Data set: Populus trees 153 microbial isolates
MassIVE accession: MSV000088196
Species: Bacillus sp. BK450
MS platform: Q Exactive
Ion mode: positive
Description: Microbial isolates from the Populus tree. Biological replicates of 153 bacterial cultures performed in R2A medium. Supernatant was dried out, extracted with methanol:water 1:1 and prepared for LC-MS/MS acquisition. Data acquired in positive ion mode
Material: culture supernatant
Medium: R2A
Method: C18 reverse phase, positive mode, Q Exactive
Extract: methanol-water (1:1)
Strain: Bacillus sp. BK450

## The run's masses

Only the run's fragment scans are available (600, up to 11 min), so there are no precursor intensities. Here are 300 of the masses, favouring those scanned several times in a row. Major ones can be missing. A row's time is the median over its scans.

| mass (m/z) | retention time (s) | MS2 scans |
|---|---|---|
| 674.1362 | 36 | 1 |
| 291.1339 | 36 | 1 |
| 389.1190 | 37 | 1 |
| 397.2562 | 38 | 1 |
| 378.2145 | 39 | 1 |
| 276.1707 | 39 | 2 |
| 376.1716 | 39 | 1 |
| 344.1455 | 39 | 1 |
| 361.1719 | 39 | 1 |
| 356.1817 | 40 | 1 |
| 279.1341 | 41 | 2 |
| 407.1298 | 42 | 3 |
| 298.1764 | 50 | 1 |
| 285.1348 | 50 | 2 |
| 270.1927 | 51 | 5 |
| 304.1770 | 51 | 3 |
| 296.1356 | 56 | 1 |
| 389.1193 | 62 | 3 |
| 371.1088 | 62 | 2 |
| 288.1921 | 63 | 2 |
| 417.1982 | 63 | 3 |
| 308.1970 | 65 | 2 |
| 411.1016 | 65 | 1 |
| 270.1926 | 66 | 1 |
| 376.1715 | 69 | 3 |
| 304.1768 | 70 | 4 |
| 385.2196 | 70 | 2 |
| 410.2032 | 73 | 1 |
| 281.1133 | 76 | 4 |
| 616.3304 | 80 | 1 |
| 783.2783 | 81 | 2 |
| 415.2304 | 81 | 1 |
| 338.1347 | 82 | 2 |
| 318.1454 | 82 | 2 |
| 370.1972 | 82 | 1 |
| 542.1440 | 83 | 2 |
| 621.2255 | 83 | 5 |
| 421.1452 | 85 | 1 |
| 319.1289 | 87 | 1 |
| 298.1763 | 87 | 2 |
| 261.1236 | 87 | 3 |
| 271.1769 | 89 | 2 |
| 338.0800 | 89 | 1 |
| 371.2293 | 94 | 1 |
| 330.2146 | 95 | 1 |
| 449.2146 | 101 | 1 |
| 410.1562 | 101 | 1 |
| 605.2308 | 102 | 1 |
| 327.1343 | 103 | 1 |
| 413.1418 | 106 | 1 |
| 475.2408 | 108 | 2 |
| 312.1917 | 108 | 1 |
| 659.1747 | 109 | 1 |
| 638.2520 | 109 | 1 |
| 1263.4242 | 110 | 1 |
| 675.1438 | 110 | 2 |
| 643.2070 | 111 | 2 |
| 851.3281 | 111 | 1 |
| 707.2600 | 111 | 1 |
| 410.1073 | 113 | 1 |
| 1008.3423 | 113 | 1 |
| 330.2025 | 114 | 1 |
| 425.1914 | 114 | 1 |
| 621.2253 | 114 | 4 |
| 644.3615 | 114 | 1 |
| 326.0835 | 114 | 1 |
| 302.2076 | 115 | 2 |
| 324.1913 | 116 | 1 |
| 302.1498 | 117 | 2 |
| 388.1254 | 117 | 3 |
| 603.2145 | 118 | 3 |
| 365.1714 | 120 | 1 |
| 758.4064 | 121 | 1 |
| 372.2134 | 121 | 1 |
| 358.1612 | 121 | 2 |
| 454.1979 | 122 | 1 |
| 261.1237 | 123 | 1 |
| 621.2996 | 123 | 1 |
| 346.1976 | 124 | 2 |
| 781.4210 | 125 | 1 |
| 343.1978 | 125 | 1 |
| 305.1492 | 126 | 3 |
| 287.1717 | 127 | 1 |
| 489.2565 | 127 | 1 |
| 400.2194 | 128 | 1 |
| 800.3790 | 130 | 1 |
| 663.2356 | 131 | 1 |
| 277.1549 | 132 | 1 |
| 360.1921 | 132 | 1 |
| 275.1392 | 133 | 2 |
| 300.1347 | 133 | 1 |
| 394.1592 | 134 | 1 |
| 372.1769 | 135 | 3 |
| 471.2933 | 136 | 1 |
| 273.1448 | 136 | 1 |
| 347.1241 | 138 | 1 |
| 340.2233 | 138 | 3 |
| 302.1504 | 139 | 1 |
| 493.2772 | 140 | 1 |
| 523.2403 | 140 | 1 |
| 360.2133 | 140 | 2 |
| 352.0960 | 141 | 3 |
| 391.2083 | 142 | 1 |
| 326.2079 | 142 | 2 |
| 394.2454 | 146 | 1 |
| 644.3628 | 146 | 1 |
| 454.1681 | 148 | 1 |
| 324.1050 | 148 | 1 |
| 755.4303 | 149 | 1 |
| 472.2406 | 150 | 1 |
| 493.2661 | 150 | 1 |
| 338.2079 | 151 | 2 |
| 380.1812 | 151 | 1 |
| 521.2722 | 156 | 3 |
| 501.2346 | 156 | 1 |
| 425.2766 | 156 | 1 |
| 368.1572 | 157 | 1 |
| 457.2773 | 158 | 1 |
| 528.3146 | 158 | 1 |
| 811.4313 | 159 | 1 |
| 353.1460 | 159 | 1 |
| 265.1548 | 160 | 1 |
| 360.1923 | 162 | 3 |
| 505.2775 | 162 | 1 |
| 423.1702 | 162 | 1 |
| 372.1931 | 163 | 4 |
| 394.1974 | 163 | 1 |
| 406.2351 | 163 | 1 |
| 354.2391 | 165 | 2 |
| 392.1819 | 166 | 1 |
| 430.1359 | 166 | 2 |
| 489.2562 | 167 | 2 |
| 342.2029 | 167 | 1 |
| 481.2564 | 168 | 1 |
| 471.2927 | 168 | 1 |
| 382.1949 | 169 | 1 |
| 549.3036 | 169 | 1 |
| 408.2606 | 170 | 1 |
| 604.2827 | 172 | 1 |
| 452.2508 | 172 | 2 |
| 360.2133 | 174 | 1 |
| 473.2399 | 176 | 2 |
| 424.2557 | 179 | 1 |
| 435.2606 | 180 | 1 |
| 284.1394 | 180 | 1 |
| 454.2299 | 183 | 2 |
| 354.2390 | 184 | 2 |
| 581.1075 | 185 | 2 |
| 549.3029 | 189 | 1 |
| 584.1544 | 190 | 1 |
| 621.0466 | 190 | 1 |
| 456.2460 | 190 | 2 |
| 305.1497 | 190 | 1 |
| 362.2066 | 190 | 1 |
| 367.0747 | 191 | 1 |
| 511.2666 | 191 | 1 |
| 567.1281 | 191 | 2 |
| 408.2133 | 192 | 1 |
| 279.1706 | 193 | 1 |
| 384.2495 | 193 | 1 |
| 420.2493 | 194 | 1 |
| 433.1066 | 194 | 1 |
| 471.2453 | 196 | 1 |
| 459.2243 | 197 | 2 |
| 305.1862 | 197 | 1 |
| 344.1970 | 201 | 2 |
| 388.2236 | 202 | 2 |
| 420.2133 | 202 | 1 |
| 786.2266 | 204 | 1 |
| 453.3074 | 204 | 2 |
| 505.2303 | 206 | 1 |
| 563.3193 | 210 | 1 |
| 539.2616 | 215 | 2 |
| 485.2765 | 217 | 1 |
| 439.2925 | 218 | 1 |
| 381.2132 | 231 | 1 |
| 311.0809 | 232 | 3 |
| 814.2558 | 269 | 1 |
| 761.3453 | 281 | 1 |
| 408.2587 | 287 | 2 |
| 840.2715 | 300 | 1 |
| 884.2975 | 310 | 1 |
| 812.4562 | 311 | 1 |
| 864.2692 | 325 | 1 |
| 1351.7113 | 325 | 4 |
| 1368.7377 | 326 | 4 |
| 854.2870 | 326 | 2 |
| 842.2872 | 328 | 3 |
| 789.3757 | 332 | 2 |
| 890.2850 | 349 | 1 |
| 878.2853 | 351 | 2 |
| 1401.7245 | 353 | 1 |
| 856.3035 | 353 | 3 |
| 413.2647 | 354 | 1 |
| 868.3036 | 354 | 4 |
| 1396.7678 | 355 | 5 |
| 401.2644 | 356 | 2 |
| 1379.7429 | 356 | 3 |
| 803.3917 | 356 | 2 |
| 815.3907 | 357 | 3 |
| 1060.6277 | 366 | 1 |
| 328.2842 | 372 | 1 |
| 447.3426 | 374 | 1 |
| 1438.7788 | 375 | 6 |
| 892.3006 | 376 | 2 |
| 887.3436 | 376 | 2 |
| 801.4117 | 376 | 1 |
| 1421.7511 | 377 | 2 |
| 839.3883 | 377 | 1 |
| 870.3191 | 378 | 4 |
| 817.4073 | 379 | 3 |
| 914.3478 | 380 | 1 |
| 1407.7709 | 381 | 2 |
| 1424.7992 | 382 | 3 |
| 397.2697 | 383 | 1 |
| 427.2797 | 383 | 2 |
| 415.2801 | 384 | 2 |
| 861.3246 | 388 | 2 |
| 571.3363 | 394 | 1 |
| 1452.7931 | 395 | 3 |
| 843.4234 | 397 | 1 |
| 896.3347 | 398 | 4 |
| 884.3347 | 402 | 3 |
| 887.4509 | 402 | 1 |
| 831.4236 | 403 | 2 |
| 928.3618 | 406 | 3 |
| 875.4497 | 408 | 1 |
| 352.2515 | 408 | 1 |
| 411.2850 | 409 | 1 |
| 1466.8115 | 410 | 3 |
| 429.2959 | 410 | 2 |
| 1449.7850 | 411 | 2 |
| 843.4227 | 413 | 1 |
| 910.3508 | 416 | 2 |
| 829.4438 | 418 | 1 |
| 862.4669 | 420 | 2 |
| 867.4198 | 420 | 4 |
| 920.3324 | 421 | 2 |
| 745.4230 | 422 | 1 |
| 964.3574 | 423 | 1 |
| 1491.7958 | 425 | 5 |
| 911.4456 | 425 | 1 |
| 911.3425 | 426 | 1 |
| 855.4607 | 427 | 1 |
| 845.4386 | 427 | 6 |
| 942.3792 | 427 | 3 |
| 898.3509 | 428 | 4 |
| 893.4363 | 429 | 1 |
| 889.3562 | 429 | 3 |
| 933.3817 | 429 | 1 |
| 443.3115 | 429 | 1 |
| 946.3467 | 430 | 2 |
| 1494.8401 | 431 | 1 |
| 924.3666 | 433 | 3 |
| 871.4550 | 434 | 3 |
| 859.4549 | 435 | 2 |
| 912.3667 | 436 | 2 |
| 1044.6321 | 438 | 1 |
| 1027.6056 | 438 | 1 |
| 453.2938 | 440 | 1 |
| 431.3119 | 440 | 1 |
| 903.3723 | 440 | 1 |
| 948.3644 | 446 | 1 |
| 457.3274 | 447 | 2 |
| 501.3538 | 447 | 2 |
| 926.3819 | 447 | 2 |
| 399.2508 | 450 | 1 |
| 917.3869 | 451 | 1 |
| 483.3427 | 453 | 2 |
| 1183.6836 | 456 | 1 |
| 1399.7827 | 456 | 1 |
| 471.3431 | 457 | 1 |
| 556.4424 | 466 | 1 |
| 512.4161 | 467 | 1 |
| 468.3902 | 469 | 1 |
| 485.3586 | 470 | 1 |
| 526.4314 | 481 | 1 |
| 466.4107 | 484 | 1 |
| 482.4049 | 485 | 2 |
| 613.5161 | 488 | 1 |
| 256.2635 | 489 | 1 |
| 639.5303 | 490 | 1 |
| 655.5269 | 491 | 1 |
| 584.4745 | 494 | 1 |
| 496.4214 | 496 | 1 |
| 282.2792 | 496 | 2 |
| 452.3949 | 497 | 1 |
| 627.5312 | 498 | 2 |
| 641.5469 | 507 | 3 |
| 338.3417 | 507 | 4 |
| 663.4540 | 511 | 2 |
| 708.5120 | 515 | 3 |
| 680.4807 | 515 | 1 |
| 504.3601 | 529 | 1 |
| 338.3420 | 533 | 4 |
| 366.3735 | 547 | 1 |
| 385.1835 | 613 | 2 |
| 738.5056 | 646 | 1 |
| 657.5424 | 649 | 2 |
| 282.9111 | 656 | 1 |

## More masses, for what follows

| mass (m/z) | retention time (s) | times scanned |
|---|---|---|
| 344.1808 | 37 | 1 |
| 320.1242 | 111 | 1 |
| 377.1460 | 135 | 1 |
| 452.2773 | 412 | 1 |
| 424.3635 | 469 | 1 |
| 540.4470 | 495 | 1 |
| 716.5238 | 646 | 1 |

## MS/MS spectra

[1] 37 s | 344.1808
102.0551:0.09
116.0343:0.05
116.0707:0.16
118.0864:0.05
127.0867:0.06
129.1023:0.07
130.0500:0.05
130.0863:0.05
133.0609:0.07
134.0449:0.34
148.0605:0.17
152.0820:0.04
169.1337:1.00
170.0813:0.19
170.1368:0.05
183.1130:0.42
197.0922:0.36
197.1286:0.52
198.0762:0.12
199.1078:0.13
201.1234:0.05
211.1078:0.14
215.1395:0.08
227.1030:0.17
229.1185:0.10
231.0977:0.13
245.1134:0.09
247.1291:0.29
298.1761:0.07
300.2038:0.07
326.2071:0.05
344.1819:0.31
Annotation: Tentatively Pro-Val-Glu, CC(C)C(NC(=O)C1CCCN1)C(=O)NC(CCC(=O)O)C(=O)O or a related isomer (C15H25N3O6, [M+H]+).
Peak assignments:
- 102.0551 C4H8NO2+
- 116.0343 C4H6NO3+
- 116.0707 C5H10NO2+
- 118.0864 C5H12NO2+
- 127.0867 C6H11N2O+
- 129.1023 C6H13N2O+
- 130.0500 C5H8NO3+
- 130.0863 C6H12NO2+
- 133.0609 C4H9N2O3+
- 134.0449 C4H8NO4+
- 148.0605 C5H10NO4+ loss of C10H16N2O2
- 152.0820 C7H10N3O+ loss of C8H16O5
- 169.1337 C9H17N2O+ loss of C6H9NO5
- 170.0813 C8H12NO3+ loss of C7H14N2O3
- 183.1130 C9H15N2O2+ loss of C6H11NO4
- 197.0922 C9H13N2O3+ loss of C6H13NO3
- 197.1286 C10H17N2O2+ loss of C5H9NO4
- 198.0762 C9H12NO4+ loss of C6H14N2O2
- 199.1078 C9H15N2O3+ loss of C6H11NO3
- 201.1234 C9H17N2O3+ loss of C6H9NO3
- 211.1078 C10H15N2O3+ loss of C5H11NO3
- 215.1395 C10H19N2O3+ loss of C5H7NO3
- 227.1030 C10H15N2O4+ loss of C5H11NO2
- 229.1185 C10H17N2O4+ loss of C5H9NO2
- 231.0977 C9H15N2O5+ loss of C6H11NO
- 245.1134 C10H17N2O5+ loss of C5H9NO
- 247.1291 C10H19N2O5+ loss of C5H7NO
- 298.1761 C14H24N3O4+ loss of CH2O2
- 344.1819 C15H26N3O6+ (precursor)

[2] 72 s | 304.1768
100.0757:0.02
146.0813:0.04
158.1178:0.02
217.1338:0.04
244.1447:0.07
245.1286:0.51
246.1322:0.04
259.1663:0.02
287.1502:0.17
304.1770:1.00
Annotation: Tentatively N=C(N)NCCCC1NC(=O)C(Cc2ccccc2)NC1=O or a related isomer (C15H21N5O2, [M+H]+). Class: Carboxylic acids and derivatives.
Peak assignments:
- 100.0757 C5H10NO+
- 158.1178 C8H16NO2+ loss of C7H6N4
- 217.1338 C13H17N2O+ loss of C2H5N3O
- 244.1447 C14H18N3O+ loss of CH4N2O
- 245.1286 C14H17N2O2+ loss of CH5N3
- 287.1502 C15H19N4O2+ loss of NH3
- 304.1770 C15H22N5O2+ (precursor)

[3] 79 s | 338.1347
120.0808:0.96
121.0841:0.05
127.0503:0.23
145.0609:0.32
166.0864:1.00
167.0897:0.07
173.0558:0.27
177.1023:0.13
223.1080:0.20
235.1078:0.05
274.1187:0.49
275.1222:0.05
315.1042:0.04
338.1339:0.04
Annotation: Tentatively Asp-Gly-Phe, NC(CC(=O)O)C(=O)NCC(=O)NC(Cc1ccccc1)C(=O)O or a related isomer (C15H19N3O6, [M+H]+).
Peak assignments:
- 120.0808 C8H10N+
- 127.0503 C5H7N2O2+
- 145.0609 C5H9N2O3+ loss of C10H11NO3
- 166.0864 C9H12NO2+ loss of C6H8N2O4
- 173.0558 C6H9N2O4+ loss of C9H11NO2
- 177.1023 C10H13N2O+ loss of C5H7NO5
- 223.1080 C11H15N2O3+ loss of C4H5NO3
- 235.1078 C12H15N2O3+ loss of C3H5NO3
- 274.1187 C14H16N3O3+ loss of CH2O2 + H2O
- 338.1339 C15H20N3O6+ (precursor)

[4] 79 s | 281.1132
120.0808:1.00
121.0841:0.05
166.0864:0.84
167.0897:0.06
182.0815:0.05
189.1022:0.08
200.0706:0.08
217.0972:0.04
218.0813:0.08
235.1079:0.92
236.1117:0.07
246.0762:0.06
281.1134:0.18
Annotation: [M+H]+ of C13H16N2O5. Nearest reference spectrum Asp-Phe, NC(CC(=O)O)C(O)=NC(Cc1ccccc1)C(=O)O; the fit is partial, so an isomer is as likely. Belongs to Carboxylic acids and derivatives.
Peak assignments:
- 120.0808 C8H10N+ loss of C5H7NO5
- 166.0864 C9H12NO2+ loss of C4H5NO3
- 189.1022 C11H13N2O+ loss of C2H4O4
- 200.0706 C12H10NO2+
- 217.0972 C12H13N2O2+ loss of CH2O2 + H2O
- 218.0813 C12H12NO3+ loss of CH5NO2
- 235.1079 C12H15N2O3+ loss of CH2O2
- 246.0762 C13H12NO4+ loss of H2O + NH3
- 281.1134 C13H17N2O5+ (precursor)

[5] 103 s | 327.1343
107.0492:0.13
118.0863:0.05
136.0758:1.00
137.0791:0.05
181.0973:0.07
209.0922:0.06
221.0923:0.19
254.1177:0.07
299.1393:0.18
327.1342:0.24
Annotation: Tentatively O=C1NC(Cc2ccc(O)cc2)C(=O)NC1Cc1ccc(O)cc1 or a related isomer (C18H18N2O4, [M+H]+).
Peak assignments:
- 107.0492 C7H7O+
- 118.0863 C5H12NO2+
- 136.0758 C8H10NO+ loss of C10H9NO3
- 181.0973 C9H13N2O2+ loss of C9H6O2
- 209.0922 C10H13N2O3+ loss of C8H6O
- 221.0923 C11H13N2O3+ loss of C7H6O
- 254.1177 C16H16NO2+ loss of C2H3NO2
- 299.1393 C17H19N2O3+ loss of CO
- 327.1342 C18H19N2O4+ (precursor)

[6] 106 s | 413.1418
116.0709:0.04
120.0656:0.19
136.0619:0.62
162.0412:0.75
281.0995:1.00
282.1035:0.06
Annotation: [M+H]+ of C15H20N6O8. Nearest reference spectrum N6-Threonylcarbamoyladenosine, C1(n2cnc3c(NC(=O)NC(C(=O)O)C(C)O)ncnc32)OC(CO)C(O)C1O; the fit is partial, so an isomer is as likely. Belongs to Purine nucleosides.
Peak assignments:
- 120.0656 C4H10NO3+
- 136.0619 C5H6N5+
- 162.0412 C6H4N5O+
- 281.0995 C10H13N6O4+ loss of C5H8O4

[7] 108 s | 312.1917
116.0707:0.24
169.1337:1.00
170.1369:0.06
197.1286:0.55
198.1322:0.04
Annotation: Tentatively Pro-Val-Pro, CC(C)C(NC(=O)C1CCCN1)C(=O)N1CCCC1C(=O)O or a related isomer (C15H25N3O4, [M+H]+). Class: Carboxylic acids and derivatives.
Chance of each structure for C15H25N3O4 [M+H]+:
- Pro-Val-Pro, CC(C)C(NC(=O)C1CCCN1)C(=O)N1CCCC1C(=O)O: 0.30
- Val-pro-pro, CC(C)C(N)C(=O)N1CCCC1C(=O)N1CCCC1C(=O)O: 0.11
- other: 0.59
Peak assignments:
- 116.0707 C5H10NO2+ loss of C10H16N2O2
- 169.1337 C9H17N2O+ loss of C6H9NO3
- 197.1286 C10H17N2O2+ loss of C5H9NO2

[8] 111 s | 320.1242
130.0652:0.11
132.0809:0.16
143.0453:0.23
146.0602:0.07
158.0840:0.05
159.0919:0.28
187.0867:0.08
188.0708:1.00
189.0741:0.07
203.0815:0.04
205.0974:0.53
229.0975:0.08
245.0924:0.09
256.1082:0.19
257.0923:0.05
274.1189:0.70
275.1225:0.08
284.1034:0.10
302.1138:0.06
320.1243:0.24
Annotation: Tentatively NC(CC(=O)NC(Cc1c[nH]c2ccccc12)C(=O)O)C(=O)O or a related isomer (C15H17N3O5, [M+H]+). Class: Carboxylic acids and derivatives.
Chance of each structure for C15H17N3O5 [M+H]+:
- NC(CC(=O)NC(Cc1c[nH]c2ccccc12)C(=O)O)C(=O)O: 0.40
- aspartyltryptophan, NC(CC(=O)O)C(=O)NC(Cc1c[nH]c2ccccc12)C(=O)O: 0.21
- other: 0.39
Peak assignments:
- 130.0652 C9H8N+ loss of C6H10N2O5
- 132.0809 C9H10N+ loss of C6H8N2O5
- 143.0453 C5H7N2O3+ loss of C10H11NO2
- 146.0602 C9H8NO+ loss of C6H10N2O4
- 159.0919 C10H11N2+ loss of C5H7NO5
- 187.0867 C11H11N2O+ loss of C4H7NO4
- 188.0708 C11H10NO2+ loss of C4H8N2O3
- 203.0815 C11H11N2O2+ loss of C4H7NO3
- 205.0974 C11H13N2O2+ loss of C4H5NO3
- 229.0975 C13H13N2O2+ loss of C2H5NO3
- 245.0924 C13H13N2O3+ loss of C2H5NO2
- 256.1082 C14H14N3O2+ loss of CH2O2 + H2O
- 257.0923 C14H13N2O3+ loss of CH5NO2
- 274.1189 C14H16N3O3+ loss of CH2O2
- 284.1034 C15H14N3O3+ loss of 2 H2O
- 302.1138 C15H16N3O4+ loss of H2O
- 320.1243 C15H18N3O5+ (precursor)

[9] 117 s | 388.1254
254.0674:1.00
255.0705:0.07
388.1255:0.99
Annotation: Tentatively Cc1cc2nc3c(=O)[nH]c(=O)nc-3n(CC(O)C(O)C(O)CO)c2cc1C#N or a related isomer (C17H17N5O6, [M+H]+). Class: Pteridines and derivatives.
Chance of each structure for C17H17N5O6 [M+H]+:
- Cc1cc2nc3c(=O)[nH]c(=O)nc-3n(CC(O)C(O)C(O)CO)c2cc1C#N: 0.30
- [C-]#[N+]c1cc2c(cc1C)nc1c(=O)[nH]c(=O)nc-1n2CC(O)C(O)C(O)CO: 0.16
- other: 0.54
Peak assignments:
- 254.0674 C12H8N5O2+ loss of C5H10O4
- 388.1255 C17H18N5O6+ (precursor)

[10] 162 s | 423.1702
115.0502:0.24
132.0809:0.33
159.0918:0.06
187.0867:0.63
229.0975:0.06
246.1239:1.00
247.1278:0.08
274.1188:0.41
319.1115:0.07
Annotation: Tentatively CSCCC(NC(=O)C(Cc1c[nH]c2ccccc12)NC(=O)C(N)CO)C(=O)O or a related isomer (C19H26N4O5S, [M+H]+).
Chance of each structure for C19H26N4O5S [M+H]+:
- CSCCC(NC(=O)C(Cc1c[nH]c2ccccc12)NC(=O)C(N)CO)C(=O)O: 0.42
- other: 0.58
Peak assignments:
- 115.0502 C4H7N2O2+
- 132.0809 C9H10N+
- 159.0918 C10H11N2+
- 187.0867 C11H11N2O+
- 246.1239 C13H16N3O2+ loss of C6H11NO3S
- 274.1188 C14H16N3O3+ loss of C5H11NO2S
- 319.1115 C16H19N2O3S+ loss of C3H8N2O2

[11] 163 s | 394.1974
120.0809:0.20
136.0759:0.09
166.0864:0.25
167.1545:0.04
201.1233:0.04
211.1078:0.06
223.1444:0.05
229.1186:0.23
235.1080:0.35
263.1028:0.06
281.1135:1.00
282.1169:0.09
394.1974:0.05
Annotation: Tentatively Leu-Asp-Phe, CC(C)CC(N)C(=O)NC(CC(=O)O)C(=O)NC(Cc1ccccc1)C(=O)O or a related isomer (C19H27N3O6, [M+H]+).
Peak assignments:
- 120.0809 C8H10N+
- 136.0759 C8H10NO+
- 166.0864 C9H12NO2+
- 167.1545 C10H19N2+
- 201.1233 C9H17N2O3+ loss of C10H11NO3
- 211.1078 C10H15N2O3+ loss of C9H13NO3
- 223.1444 C12H19N2O2+ loss of C7H9NO4
- 229.1186 C10H17N2O4+ loss of C9H11NO2
- 235.1080 C12H15N2O3+ loss of C7H13NO3
- 263.1028 C13H15N2O4+ loss of C6H13NO2
- 281.1135 C13H17N2O5+ loss of C6H11NO
- 394.1974 C19H28N3O6+ (precursor)

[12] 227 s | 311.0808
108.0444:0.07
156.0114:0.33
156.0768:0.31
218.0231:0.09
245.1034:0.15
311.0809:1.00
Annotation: [M+H]+, C12H14N4O4S, COc1cc(NS(=O)(=O)c2ccc(N)cc2)nc(OC)n1, Sulfadimethoxine [level 2]. Belongs to Benzene and substituted derivatives.
Peak assignments:
- 108.0444 C6H6NO+
- 156.0114 C6H6NO2S+ loss of C6H9N3O2
- 156.0768 C6H10N3O2+ loss of C6H5NO2S
- 218.0231 C6H8N3O4S+ loss of C6H7N
- 245.1034 C12H13N4O2+ loss of H2O2S
- 311.0809 C12H15N4O4S+ (precursor)

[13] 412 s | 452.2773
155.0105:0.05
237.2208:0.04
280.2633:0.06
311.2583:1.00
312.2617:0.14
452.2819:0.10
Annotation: lysophosphatidylethanolamine; LPE 16:1; C21H42NO7P; [M+H]+. Double-bond position and branching are not determined.
Peak assignments:
- 155.0105 C3H8O5P+
- 237.2208 C16H29O+
- 280.2633 C18H34NO+ loss of C3H9O6P
- 311.2583 C19H35O3+ loss of C2H8NO4P
- 452.2819 C21H43NO7P+ (precursor)

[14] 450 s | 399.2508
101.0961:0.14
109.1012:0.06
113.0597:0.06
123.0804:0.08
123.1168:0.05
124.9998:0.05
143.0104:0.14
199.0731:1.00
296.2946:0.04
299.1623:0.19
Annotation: Formula C18H39O7P, ion [M+H]+. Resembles Tri(butoxyethyl)phosphate (CCCCOCCOP(=O)(OCCOCCCC)OCCOCCCC) but not peak for peak; possibly an isomer. (Organic phosphoric acids and derivatives).
Peak assignments:
- 124.9998 C2H6O4P+
- 143.0104 C2H8O5P+
- 199.0731 C6H16O5P+
- 299.1623 C12H28O6P+ loss of C6H12O

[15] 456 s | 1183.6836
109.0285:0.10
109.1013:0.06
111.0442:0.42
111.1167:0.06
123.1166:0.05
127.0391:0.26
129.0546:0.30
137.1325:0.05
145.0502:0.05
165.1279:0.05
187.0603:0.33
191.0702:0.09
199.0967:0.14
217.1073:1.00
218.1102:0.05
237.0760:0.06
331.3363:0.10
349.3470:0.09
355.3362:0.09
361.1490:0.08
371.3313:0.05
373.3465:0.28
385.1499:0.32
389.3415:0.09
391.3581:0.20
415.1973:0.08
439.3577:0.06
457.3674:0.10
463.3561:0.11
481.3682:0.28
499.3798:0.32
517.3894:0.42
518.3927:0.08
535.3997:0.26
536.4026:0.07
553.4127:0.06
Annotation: Tentatively CCCCCCCCCCCC(=O)OC1C(OC2C(C)OC3OC4C(OC(CCCCC)CCCCCCCCCC(=O)OC3C2O)OC(C)C(O)C4O)OC(C)C(OC2OC(C)C(O)C(O)C2O)C1OC1OC(CO)C(O)C(O)C1O or a related isomer (C58H102O24, [M+H]+).
Peak assignments:
- 109.0285 C6H5O2+
- 109.1013 C8H13+
- 111.0442 C6H7O2+
- 111.1167 C8H15+
- 123.1166 C9H15+
- 127.0391 C6H7O3+
- 129.0546 C6H9O3+
- 137.1325 C10H17+
- 145.0502 C6H9O4+
- 165.1279 C11H17O+
- 187.0603 C8H11O5+
- 191.0702 C11H11O3+
- 199.0967 C10H15O4+
- 217.1073 C10H17O5+
- 237.0760 C12H13O5+
- 331.3363 C24H43+
- 349.3470 C24H45O+
- 355.3362 C26H43+
- 361.1490 C16H25O9+
- 371.3313 C26H43O+
- 373.3465 C26H45O+
- 385.1499 C18H25O9+
- 389.3415 C26H45O2+
- 391.3581 C26H47O2+
- 415.1973 C20H31O9+
- 439.3577 C30H47O2+
- 457.3674 C30H49O3+
- 463.3561 C32H47O2+
- 481.3682 C32H49O3+
- 499.3798 C32H51O4+
- 517.3894 C32H53O5+

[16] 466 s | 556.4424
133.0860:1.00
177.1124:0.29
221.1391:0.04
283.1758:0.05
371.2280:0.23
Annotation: Tentatively Octaethylene glycol monododecyl ether, CCCCCCCCCCCCOCCOCCOCCOCCOCCOCCOCCOCCO or a related isomer (C28H58O9, [M+NH4]+). Class: Organooxygen compounds.
Peak assignments:
- 133.0860 C6H13O3+
- 177.1124 C8H17O4+
- 221.1391 C10H21O5+
- 283.1758 C12H27O7+
- 371.2280 C16H35O9+ loss of C12H27N

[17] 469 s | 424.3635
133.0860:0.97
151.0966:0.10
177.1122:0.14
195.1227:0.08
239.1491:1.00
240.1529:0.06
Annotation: Likely Laureth-5, CCCCCCCCCCCCOCCOCCOCCOCCOCCO or a close isomer (C22H46O6, [M+NH4]+). Class: Organooxygen compounds.
Chance of each structure for C22H46O6 [M+NH4]+:
- Laureth-5, CCCCCCCCCCCCOCCOCCOCCOCCOCCO: 0.44
- CCCCCCCCCCC(C)OCCOCCOCCOCCOCCO: 0.17
- CCCCCCCCCC(CC)OCCOCCOCCOCCOCCO: 0.04
- CCCCCCCC(CCCC)OCCOCCOCCOCCOCCO: 0.03
- other: 0.32
Peak assignments:
- 151.0966 C6H15O4+
- 195.1227 C8H19O5+
- 239.1491 C10H23O6+ loss of C12H27N

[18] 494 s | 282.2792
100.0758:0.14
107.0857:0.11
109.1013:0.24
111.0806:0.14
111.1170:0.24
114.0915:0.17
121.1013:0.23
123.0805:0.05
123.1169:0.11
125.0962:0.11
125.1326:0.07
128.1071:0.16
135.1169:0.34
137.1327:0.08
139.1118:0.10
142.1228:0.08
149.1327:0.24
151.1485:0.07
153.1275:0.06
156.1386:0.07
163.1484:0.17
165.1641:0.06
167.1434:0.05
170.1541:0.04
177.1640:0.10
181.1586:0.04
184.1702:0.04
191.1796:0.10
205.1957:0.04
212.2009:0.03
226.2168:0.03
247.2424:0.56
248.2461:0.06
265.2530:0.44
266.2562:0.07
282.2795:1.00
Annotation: A weak lead: FA 18:1 amide, C18H35NO, [M+H]+.
Peak assignments:
- 100.0758 C5H10NO+ loss of C13H26
- 107.0857 C8H11+
- 109.1013 C8H13+ loss of C10H23NO
- 111.0806 C7H11O+ loss of C11H25N
- 111.1170 C8H15+ loss of C10H21NO
- 114.0915 C6H12NO+ loss of C12H24
- 121.1013 C9H13+
- 123.0805 C8H11O+
- 123.1169 C9H15+ loss of C9H21NO
- 125.0962 C8H13O+ loss of C10H23N
- 125.1326 C9H17+ loss of C9H19NO
- 128.1071 C7H14NO+ loss of C11H22
- 135.1169 C10H15+
- 137.1327 C10H17+ loss of C8H19NO
- 139.1118 C9H15O+ loss of C9H21N
- 142.1228 C8H16NO+ loss of C10H20
- 149.1327 C11H17+
- 151.1485 C11H19+ loss of C7H17NO
- 153.1275 C10H17O+ loss of C8H19N
- 156.1386 C9H18NO+ loss of C9H18
- 165.1641 C12H21+ loss of C6H15NO
- 167.1434 C11H19O+ loss of C7H17N
- 170.1541 C10H20NO+ loss of C8H16
- 181.1586 C12H21O+ loss of C6H15N
- 184.1702 C11H22NO+ loss of C7H14
- 205.1957 C15H25+
- 212.2009 C13H26NO+ loss of C5H10
- 226.2168 C14H28NO+ loss of C4H8
- 247.2424 C18H31+ loss of H2O + NH3
- 265.2530 C18H33O+ loss of NH3
- 282.2795 C18H36NO+ (precursor)

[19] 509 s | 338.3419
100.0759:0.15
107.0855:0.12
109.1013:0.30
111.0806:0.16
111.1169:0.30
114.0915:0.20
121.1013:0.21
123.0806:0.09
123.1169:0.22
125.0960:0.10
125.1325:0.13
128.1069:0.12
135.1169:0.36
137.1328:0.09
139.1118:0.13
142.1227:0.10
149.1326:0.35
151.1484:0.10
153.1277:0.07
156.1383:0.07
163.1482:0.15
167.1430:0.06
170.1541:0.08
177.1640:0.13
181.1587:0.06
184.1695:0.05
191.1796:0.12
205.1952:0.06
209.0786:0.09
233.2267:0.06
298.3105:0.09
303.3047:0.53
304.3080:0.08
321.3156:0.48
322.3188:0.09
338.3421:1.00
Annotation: C22H43NO, [M+H]+: FA 22:1 amide or an isomer (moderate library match). Double-bond position and branching are not determined. (fatty acid amide).
Peak assignments:
- 109.1013 C8H13+
- 111.1169 C8H15+
- 114.0915 C6H12NO+
- 121.1013 C9H13+
- 123.1169 C9H15+
- 125.1325 C9H17+
- 128.1069 C7H14NO+
- 135.1169 C10H15+
- 137.1328 C10H17+
- 139.1118 C9H15O+ loss of C13H29N
- 142.1227 C8H16NO+ loss of C14H28
- 149.1326 C11H17+
- 151.1484 C11H19+ loss of C11H25NO
- 153.1277 C10H17O+ loss of C12H27N
- 156.1383 C9H18NO+ loss of C13H26
- 163.1482 C12H19+
- 167.1430 C11H19O+ loss of C11H25N
- 170.1541 C10H20NO+ loss of C12H24
- 177.1640 C13H21+
- 181.1587 C12H21O+ loss of C10H23N
- 184.1695 C11H22NO+ loss of C11H22
- 303.3047 C22H39+ loss of H2O + NH3
- 321.3156 C22H41O+ loss of NH3
- 338.3421 C22H44NO+ (precursor)

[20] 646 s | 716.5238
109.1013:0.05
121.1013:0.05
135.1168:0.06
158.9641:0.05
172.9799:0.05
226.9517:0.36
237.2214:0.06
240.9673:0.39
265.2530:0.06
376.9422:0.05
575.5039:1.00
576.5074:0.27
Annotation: Lipid: PE 34:2 (C39H74NO8P, [M+H]+). Only the total of carbons and double bonds is known.
Peak assignments:
- 109.1013 C8H13+
- 121.1013 C9H13+
- 135.1168 C10H15+
- 237.2214 C16H29O+
- 265.2530 C18H33O+
- 575.5039 C37H67O4+ loss of C2H8NO4P

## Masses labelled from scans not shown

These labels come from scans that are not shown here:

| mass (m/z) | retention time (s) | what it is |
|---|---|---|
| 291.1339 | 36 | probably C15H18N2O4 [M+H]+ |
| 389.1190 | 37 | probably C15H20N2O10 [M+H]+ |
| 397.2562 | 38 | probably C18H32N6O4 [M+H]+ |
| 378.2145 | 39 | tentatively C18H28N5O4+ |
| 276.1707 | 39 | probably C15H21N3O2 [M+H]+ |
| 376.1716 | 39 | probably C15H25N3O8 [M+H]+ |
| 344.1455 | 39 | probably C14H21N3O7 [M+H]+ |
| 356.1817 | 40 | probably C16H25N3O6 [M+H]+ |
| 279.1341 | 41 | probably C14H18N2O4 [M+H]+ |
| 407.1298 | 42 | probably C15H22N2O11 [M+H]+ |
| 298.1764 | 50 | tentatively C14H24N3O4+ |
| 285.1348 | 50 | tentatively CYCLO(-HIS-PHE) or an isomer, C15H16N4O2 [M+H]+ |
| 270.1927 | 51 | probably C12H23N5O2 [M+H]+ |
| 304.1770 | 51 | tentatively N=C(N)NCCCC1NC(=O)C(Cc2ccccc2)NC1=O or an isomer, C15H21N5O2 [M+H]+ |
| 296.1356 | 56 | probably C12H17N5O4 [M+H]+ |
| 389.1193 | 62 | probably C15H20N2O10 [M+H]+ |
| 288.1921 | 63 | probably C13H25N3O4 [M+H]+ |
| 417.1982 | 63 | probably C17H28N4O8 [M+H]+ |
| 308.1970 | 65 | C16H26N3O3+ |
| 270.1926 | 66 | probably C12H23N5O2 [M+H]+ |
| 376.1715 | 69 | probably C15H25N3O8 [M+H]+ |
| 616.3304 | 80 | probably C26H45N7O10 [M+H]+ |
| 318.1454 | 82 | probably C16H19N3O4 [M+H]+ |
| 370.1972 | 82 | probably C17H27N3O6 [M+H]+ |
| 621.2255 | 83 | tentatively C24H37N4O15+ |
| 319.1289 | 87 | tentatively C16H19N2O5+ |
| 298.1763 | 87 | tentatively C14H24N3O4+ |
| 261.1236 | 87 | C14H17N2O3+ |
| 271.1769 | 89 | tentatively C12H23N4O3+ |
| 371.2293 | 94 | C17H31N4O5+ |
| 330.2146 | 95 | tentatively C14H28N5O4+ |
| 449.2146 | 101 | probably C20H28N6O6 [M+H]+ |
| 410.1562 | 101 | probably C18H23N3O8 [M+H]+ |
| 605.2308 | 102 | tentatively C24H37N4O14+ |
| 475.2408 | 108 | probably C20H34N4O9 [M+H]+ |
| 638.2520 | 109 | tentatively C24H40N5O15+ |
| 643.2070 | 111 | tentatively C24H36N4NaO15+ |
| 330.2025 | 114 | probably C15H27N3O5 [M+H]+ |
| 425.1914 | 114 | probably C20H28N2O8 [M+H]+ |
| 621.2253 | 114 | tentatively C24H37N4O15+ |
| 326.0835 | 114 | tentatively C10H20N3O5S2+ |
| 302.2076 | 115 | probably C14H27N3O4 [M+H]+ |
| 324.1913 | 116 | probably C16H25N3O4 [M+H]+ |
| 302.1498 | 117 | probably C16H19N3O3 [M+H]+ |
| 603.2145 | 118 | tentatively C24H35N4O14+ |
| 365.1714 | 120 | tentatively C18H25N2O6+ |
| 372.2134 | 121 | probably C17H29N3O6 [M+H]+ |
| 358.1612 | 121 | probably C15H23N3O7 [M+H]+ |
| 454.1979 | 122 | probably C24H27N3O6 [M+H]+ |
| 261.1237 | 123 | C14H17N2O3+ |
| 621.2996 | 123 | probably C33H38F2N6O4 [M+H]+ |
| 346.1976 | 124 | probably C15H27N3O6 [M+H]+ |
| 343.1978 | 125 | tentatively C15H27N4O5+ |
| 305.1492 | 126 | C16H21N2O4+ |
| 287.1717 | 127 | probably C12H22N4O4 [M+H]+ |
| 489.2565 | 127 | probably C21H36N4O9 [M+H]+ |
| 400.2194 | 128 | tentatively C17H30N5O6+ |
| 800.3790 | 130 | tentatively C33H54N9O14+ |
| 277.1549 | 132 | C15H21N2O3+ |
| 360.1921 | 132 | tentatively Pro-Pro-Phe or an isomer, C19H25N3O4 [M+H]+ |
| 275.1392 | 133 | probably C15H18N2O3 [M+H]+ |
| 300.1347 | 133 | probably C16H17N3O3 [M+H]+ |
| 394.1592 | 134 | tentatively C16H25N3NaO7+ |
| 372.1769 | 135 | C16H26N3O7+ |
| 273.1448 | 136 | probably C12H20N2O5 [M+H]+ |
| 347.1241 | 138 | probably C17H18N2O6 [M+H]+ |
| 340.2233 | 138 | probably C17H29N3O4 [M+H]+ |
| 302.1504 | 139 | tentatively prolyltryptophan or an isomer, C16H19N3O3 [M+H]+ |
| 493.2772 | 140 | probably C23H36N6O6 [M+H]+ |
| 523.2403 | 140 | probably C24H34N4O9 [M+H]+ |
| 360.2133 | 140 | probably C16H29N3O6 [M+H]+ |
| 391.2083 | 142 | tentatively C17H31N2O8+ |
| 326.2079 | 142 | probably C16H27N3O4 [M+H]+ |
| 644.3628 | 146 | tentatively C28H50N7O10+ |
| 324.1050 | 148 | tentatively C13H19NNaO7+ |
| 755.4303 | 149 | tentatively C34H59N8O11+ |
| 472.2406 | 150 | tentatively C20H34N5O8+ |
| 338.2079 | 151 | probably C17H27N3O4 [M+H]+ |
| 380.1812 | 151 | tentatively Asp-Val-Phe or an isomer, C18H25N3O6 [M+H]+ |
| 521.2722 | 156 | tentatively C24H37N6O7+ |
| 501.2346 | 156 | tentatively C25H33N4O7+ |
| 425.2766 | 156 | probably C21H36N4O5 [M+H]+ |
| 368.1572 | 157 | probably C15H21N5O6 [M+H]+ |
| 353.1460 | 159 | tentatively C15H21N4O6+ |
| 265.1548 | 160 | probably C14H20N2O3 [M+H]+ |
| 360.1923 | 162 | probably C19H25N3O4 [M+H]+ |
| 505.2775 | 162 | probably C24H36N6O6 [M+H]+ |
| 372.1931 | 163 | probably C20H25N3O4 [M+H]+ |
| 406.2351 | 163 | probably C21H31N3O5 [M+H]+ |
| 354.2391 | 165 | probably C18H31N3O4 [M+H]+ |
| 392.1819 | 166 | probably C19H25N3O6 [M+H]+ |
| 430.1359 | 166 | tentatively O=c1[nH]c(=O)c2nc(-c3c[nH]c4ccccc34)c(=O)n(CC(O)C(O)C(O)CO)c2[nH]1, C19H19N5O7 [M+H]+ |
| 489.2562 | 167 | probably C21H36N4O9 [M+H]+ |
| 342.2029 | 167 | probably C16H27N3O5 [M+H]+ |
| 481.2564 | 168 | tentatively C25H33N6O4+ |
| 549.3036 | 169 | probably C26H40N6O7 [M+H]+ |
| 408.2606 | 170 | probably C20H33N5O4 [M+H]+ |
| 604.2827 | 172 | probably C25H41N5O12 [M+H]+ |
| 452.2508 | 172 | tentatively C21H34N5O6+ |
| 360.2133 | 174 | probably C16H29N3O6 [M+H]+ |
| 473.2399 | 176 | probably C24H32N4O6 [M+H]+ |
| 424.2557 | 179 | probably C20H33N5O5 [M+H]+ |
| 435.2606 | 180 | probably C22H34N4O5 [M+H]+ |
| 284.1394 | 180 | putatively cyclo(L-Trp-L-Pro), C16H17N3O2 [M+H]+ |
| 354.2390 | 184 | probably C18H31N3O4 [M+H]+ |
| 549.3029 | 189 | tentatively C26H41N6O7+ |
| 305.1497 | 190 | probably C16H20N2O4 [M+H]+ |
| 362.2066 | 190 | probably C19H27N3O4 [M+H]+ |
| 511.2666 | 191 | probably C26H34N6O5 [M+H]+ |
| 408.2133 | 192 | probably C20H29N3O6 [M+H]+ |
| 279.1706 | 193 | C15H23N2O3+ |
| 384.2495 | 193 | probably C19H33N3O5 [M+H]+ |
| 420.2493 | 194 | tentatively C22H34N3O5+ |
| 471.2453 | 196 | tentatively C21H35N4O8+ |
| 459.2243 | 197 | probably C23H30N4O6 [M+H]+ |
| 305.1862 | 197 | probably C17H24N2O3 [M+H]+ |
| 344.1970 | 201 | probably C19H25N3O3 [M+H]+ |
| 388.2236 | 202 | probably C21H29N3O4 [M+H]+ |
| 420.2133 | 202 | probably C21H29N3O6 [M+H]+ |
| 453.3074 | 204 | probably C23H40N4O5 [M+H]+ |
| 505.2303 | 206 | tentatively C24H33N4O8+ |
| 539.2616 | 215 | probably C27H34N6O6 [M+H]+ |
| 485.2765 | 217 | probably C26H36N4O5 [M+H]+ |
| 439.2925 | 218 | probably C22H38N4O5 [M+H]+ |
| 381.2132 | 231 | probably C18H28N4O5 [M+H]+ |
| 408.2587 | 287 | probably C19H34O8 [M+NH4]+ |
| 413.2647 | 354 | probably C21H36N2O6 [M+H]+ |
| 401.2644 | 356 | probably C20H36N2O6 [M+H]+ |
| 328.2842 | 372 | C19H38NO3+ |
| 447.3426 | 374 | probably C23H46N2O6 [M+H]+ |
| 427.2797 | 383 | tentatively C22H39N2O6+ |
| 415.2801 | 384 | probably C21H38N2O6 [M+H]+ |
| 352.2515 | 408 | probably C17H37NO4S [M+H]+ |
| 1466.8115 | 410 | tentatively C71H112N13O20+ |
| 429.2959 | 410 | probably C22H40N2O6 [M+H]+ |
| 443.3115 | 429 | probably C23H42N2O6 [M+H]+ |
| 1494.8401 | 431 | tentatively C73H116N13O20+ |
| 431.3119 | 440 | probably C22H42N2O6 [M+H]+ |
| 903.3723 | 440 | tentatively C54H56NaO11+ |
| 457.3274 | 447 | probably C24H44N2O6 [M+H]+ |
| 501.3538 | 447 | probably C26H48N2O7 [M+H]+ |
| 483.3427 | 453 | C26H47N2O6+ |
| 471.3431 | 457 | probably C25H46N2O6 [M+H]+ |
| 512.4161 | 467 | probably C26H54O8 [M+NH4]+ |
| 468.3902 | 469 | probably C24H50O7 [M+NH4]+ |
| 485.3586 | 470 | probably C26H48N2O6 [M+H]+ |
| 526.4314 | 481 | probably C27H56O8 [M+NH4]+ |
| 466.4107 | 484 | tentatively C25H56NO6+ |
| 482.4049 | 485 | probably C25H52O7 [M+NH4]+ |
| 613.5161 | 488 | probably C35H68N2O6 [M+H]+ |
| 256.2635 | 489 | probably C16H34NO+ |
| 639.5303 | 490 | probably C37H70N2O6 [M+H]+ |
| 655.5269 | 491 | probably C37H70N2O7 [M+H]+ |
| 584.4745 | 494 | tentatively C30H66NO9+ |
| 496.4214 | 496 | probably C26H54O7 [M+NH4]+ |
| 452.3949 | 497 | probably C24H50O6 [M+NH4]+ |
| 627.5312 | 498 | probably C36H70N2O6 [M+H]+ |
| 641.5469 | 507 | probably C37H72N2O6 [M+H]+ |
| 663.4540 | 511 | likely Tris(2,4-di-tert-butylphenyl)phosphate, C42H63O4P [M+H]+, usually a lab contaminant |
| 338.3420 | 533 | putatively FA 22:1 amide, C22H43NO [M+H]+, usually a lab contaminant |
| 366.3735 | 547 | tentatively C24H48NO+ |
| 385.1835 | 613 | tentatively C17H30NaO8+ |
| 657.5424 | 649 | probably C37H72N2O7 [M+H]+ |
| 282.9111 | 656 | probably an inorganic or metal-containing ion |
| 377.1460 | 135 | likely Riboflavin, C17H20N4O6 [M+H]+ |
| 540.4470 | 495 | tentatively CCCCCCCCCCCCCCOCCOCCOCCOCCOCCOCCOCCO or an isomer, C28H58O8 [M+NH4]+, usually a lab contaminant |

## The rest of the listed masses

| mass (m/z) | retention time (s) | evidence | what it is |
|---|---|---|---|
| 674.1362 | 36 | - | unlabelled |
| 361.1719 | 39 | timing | probably [M+NH4]+ of the molecule that gives 344.1455 (C14H21N3O7) |
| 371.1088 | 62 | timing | probably [M+H-H2O]+ of the molecule that gives 389.1193 (C15H20N2O10) |
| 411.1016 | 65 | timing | probably [M+Na]+ of the molecule that gives 389.1193 (C15H20N2O10) |
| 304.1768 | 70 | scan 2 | tentatively N=C(N)NCCCC1NC(=O)C(Cc2ccccc2)NC1=O or an isomer, C15H21N5O2 [M+H]+ |
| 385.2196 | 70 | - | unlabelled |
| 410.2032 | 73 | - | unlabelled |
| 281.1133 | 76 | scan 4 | tentatively Asp-Phe or an isomer, C13H16N2O5 [M+H]+ |
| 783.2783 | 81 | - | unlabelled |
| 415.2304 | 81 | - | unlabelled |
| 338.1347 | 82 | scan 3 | tentatively Asp-Gly-Phe or an isomer, C15H19N3O6 [M+H]+ |
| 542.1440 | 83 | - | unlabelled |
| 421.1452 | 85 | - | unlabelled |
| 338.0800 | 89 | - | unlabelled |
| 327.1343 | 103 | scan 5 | tentatively O=C1NC(Cc2ccc(O)cc2)C(=O)NC1Cc1ccc(O)cc1 or an isomer, C18H18N2O4 [M+H]+ |
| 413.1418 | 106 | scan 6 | tentatively N6-Threonylcarbamoyladenosine or an isomer, C15H20N6O8 [M+H]+ |
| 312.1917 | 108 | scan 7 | tentatively Pro-Val-Pro or an isomer, C15H25N3O4 [M+H]+ |
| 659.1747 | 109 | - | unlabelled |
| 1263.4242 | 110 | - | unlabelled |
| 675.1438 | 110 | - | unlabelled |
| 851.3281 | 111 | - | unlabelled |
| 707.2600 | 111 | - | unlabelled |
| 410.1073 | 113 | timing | probably [M+Na]+ of the molecule that gives 388.1254 (C17H17N5O6) |
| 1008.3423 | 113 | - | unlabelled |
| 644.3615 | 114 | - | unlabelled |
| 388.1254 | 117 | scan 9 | tentatively Cc1cc2nc3c(=O)[nH]c(=O)nc-3n(CC(O)C(O)C(O)CO)c2cc1C#N or an isomer, C17H17N5O6 [M+H]+ |
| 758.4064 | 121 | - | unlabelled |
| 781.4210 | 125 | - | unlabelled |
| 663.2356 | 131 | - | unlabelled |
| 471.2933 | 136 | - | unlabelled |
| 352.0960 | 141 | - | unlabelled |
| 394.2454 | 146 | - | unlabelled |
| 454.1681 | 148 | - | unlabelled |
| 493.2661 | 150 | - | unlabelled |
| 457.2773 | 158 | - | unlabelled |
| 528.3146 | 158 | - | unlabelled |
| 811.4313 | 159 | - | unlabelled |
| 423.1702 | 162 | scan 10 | tentatively CSCCC(NC(=O)C(Cc1c[nH]c2ccccc12)NC(=O)C(N)CO)C(=O)O or an isomer, C19H26N4O5S [M+H]+ |
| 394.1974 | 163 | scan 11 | tentatively Leu-Asp-Phe or an isomer, C19H27N3O6 [M+H]+ |
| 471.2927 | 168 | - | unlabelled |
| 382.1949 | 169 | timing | probably [M+Na]+ of the molecule that gives 360.2133 (C16H29N3O6) |
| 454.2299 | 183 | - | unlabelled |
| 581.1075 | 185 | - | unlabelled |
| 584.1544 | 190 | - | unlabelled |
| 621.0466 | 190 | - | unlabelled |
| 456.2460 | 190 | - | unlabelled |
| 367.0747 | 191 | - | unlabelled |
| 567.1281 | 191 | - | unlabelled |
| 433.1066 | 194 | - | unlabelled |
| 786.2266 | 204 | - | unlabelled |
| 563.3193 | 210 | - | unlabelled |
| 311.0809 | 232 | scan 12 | putatively Sulfadimethoxine, C12H14N4O4S [M+H]+, often an added standard |
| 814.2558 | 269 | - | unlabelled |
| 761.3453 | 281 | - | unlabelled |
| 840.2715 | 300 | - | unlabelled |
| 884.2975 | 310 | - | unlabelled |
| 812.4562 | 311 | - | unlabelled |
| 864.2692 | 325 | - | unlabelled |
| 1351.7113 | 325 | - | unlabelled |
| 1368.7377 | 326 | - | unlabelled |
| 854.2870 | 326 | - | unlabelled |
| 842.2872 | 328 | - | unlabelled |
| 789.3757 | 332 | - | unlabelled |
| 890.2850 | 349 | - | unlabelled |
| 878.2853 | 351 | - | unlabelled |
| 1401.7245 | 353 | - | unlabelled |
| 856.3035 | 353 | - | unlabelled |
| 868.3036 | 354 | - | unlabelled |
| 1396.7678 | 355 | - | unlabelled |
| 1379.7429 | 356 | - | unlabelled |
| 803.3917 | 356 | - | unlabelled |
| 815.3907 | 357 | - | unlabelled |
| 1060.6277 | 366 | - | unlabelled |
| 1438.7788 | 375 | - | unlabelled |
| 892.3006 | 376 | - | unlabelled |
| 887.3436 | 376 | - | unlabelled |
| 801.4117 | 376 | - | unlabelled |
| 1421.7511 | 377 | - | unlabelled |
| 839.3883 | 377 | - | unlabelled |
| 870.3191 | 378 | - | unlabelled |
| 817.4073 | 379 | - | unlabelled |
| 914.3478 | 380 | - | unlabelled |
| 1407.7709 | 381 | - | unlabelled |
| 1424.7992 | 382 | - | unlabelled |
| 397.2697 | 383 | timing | probably [M+H-H2O]+ of the molecule that gives 415.2801 (C21H38N2O6) |
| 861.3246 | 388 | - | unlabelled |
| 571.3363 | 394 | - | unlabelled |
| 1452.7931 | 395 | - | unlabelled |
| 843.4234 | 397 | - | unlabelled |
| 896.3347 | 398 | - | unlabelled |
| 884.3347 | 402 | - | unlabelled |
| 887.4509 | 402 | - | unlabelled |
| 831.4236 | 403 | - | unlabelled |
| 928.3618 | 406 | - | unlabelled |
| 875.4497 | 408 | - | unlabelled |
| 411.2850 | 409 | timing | probably [M+H-H2O]+ of the molecule that gives 429.2959 (C22H40N2O6) |
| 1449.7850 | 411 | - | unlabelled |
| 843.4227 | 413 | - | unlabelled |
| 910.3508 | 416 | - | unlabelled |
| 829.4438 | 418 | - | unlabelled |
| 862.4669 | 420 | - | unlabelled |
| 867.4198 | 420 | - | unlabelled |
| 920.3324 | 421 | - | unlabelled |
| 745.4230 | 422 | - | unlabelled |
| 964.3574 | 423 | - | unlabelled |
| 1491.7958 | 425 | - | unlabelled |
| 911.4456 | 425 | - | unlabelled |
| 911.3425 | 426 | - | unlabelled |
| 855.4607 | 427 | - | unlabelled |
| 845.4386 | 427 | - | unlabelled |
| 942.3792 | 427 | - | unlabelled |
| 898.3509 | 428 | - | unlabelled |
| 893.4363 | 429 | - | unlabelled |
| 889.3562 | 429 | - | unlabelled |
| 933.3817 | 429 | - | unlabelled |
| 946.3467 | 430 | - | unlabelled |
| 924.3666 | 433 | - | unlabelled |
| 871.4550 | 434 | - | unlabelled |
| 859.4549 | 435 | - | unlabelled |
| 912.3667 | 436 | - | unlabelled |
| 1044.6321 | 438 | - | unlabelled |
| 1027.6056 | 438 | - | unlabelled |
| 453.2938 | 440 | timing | probably [M+Na]+ of the molecule that gives 431.3119 (C22H42N2O6) |
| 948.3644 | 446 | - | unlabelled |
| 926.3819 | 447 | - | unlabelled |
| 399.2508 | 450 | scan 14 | tentatively Tri(butoxyethyl)phosphate or an isomer, C18H39O7P [M+H]+, usually a lab contaminant |
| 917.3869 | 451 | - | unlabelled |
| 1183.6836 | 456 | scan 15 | tentatively CCCCCCCCCCCC(=O)OC1C(OC2C(C)OC3OC4C(OC(CCCCC)CCCCCCCCCC(=O)OC3C2O)OC(C)C(O)C4O)OC(C)C(OC2OC(C)C(O)C(O)C2O)C1OC1OC(CO)C(O)C(O)C1O or an isomer, C58H102O24 [M+H]+ |
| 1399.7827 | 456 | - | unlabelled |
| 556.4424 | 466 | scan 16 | tentatively Octaethylene glycol monododecyl ether or an isomer, C28H58O9 [M+NH4]+, usually a lab contaminant |
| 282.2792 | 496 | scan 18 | tentatively FA 18:1 amide, C18H35NO [M+H]+, usually a lab contaminant |
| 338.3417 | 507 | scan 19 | tentatively FA 22:1 amide or an isomer, C22H43NO [M+H]+, usually a lab contaminant |
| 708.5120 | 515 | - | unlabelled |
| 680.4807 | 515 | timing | probably [M+NH4]+ of the molecule that gives 663.4540 (likely Tris(2,4-di-tert-butylphenyl)phosphate), usually a lab contaminant |
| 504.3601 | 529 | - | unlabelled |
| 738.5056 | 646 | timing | probably [M+Na]+ of the molecule that gives 716.5238 (PE 34:2) |
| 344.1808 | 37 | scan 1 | tentatively Pro-Val-Glu or an isomer, C15H25N3O6 [M+H]+ |
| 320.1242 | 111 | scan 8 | tentatively NC(CC(=O)NC(Cc1c[nH]c2ccccc12)C(=O)O)C(=O)O or an isomer, C15H17N3O5 [M+H]+ |
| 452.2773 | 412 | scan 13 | LPE 16:1, C21H42NO7P [M+H]+ |
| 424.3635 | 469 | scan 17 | likely Laureth-5 or an isomer, C22H46O6 [M+NH4]+, usually a lab contaminant |
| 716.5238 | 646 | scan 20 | PE 34:2, C39H74NO8P [M+H]+ |

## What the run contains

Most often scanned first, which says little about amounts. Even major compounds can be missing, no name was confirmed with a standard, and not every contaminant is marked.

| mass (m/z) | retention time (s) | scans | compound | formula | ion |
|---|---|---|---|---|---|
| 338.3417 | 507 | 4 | tentatively FA 22:1 amide or an isomer, usually a lab contaminant | C22H43NO | [M+H]+ |
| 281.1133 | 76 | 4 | tentatively Asp-Phe or an isomer | C13H16N2O5 | [M+H]+ |
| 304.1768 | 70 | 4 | tentatively N=C(N)NCCCC1NC(=O)C(Cc2ccccc2)NC1=O or an isomer | C15H21N5O2 | [M+H]+ |
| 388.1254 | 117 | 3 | tentatively Cc1cc2nc3c(=O)[nH]c(=O)nc-3n(CC(O)C(O)C(O)CO)c2cc1C#N or an isomer | C17H17N5O6 | [M+H]+ |
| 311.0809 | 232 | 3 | putatively Sulfadimethoxine, often an added standard | C12H14N4O4S | [M+H]+ |
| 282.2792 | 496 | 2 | tentatively FA 18:1 amide, usually a lab contaminant | C18H35NO | [M+H]+ |
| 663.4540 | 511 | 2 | likely Tris(2,4-di-tert-butylphenyl)phosphate, usually a lab contaminant | C42H63O4P | [M+H]+ |
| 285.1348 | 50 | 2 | tentatively CYCLO(-HIS-PHE) or an isomer | C15H16N4O2 | [M+H]+ |
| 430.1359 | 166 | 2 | tentatively O=c1[nH]c(=O)c2nc(-c3c[nH]c4ccccc34)c(=O)n(CC(O)C(O)C(O)CO)c2[nH]1 | C19H19N5O7 | [M+H]+ |
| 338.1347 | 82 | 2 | tentatively Asp-Gly-Phe or an isomer | C15H19N3O6 | [M+H]+ |
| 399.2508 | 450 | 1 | tentatively Tri(butoxyethyl)phosphate or an isomer, usually a lab contaminant | C18H39O7P | [M+H]+ |
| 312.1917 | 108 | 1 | tentatively Pro-Val-Pro or an isomer | C15H25N3O4 | [M+H]+ |
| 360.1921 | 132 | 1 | tentatively Pro-Pro-Phe or an isomer | C19H25N3O4 | [M+H]+ |
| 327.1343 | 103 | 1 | tentatively O=C1NC(Cc2ccc(O)cc2)C(=O)NC1Cc1ccc(O)cc1 or an isomer | C18H18N2O4 | [M+H]+ |
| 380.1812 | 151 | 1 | tentatively Asp-Val-Phe or an isomer | C18H25N3O6 | [M+H]+ |
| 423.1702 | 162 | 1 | tentatively CSCCC(NC(=O)C(Cc1c[nH]c2ccccc12)NC(=O)C(N)CO)C(=O)O or an isomer | C19H26N4O5S | [M+H]+ |
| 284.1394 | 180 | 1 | putatively cyclo(L-Trp-L-Pro) | C16H17N3O2 | [M+H]+ |
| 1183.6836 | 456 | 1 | tentatively CCCCCCCCCCCC(=O)OC1C(OC2C(C)OC3OC4C(OC(CCCCC)CCCCCCCCCC(=O)OC3C2O)OC(C)C(O)C4O)OC(C)C(OC2OC(C)C(O)C(O)C2O)C1OC1OC(CO)C(O)C(O)C1O or an isomer | C58H102O24 | [M+H]+ |
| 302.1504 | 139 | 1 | tentatively prolyltryptophan or an isomer | C16H19N3O3 | [M+H]+ |
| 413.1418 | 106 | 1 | tentatively N6-Threonylcarbamoyladenosine or an isomer | C15H20N6O8 | [M+H]+ |
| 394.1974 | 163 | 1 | tentatively Leu-Asp-Phe or an isomer | C19H27N3O6 | [M+H]+ |
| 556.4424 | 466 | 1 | tentatively Octaethylene glycol monododecyl ether or an isomer, usually a lab contaminant | C28H58O9 | [M+NH4]+ |
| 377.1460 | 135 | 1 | likely Riboflavin | C17H20N4O6 | [M+H]+ |
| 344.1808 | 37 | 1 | tentatively Pro-Val-Glu or an isomer | C15H25N3O6 | [M+H]+ |
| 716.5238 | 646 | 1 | PE 34:2 | C39H74NO8P | [M+H]+ |
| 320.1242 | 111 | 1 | tentatively NC(CC(=O)NC(Cc1c[nH]c2ccccc12)C(=O)O)C(=O)O or an isomer | C15H17N3O5 | [M+H]+ |
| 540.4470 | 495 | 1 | tentatively CCCCCCCCCCCCCCOCCOCCOCCOCCOCCOCCOCCO or an isomer, usually a lab contaminant | C28H58O8 | [M+NH4]+ |
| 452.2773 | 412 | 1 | LPE 16:1 | C21H42NO7P | [M+H]+ |
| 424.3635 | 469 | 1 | likely Laureth-5 or an isomer, usually a lab contaminant | C22H46O6 | [M+NH4]+ |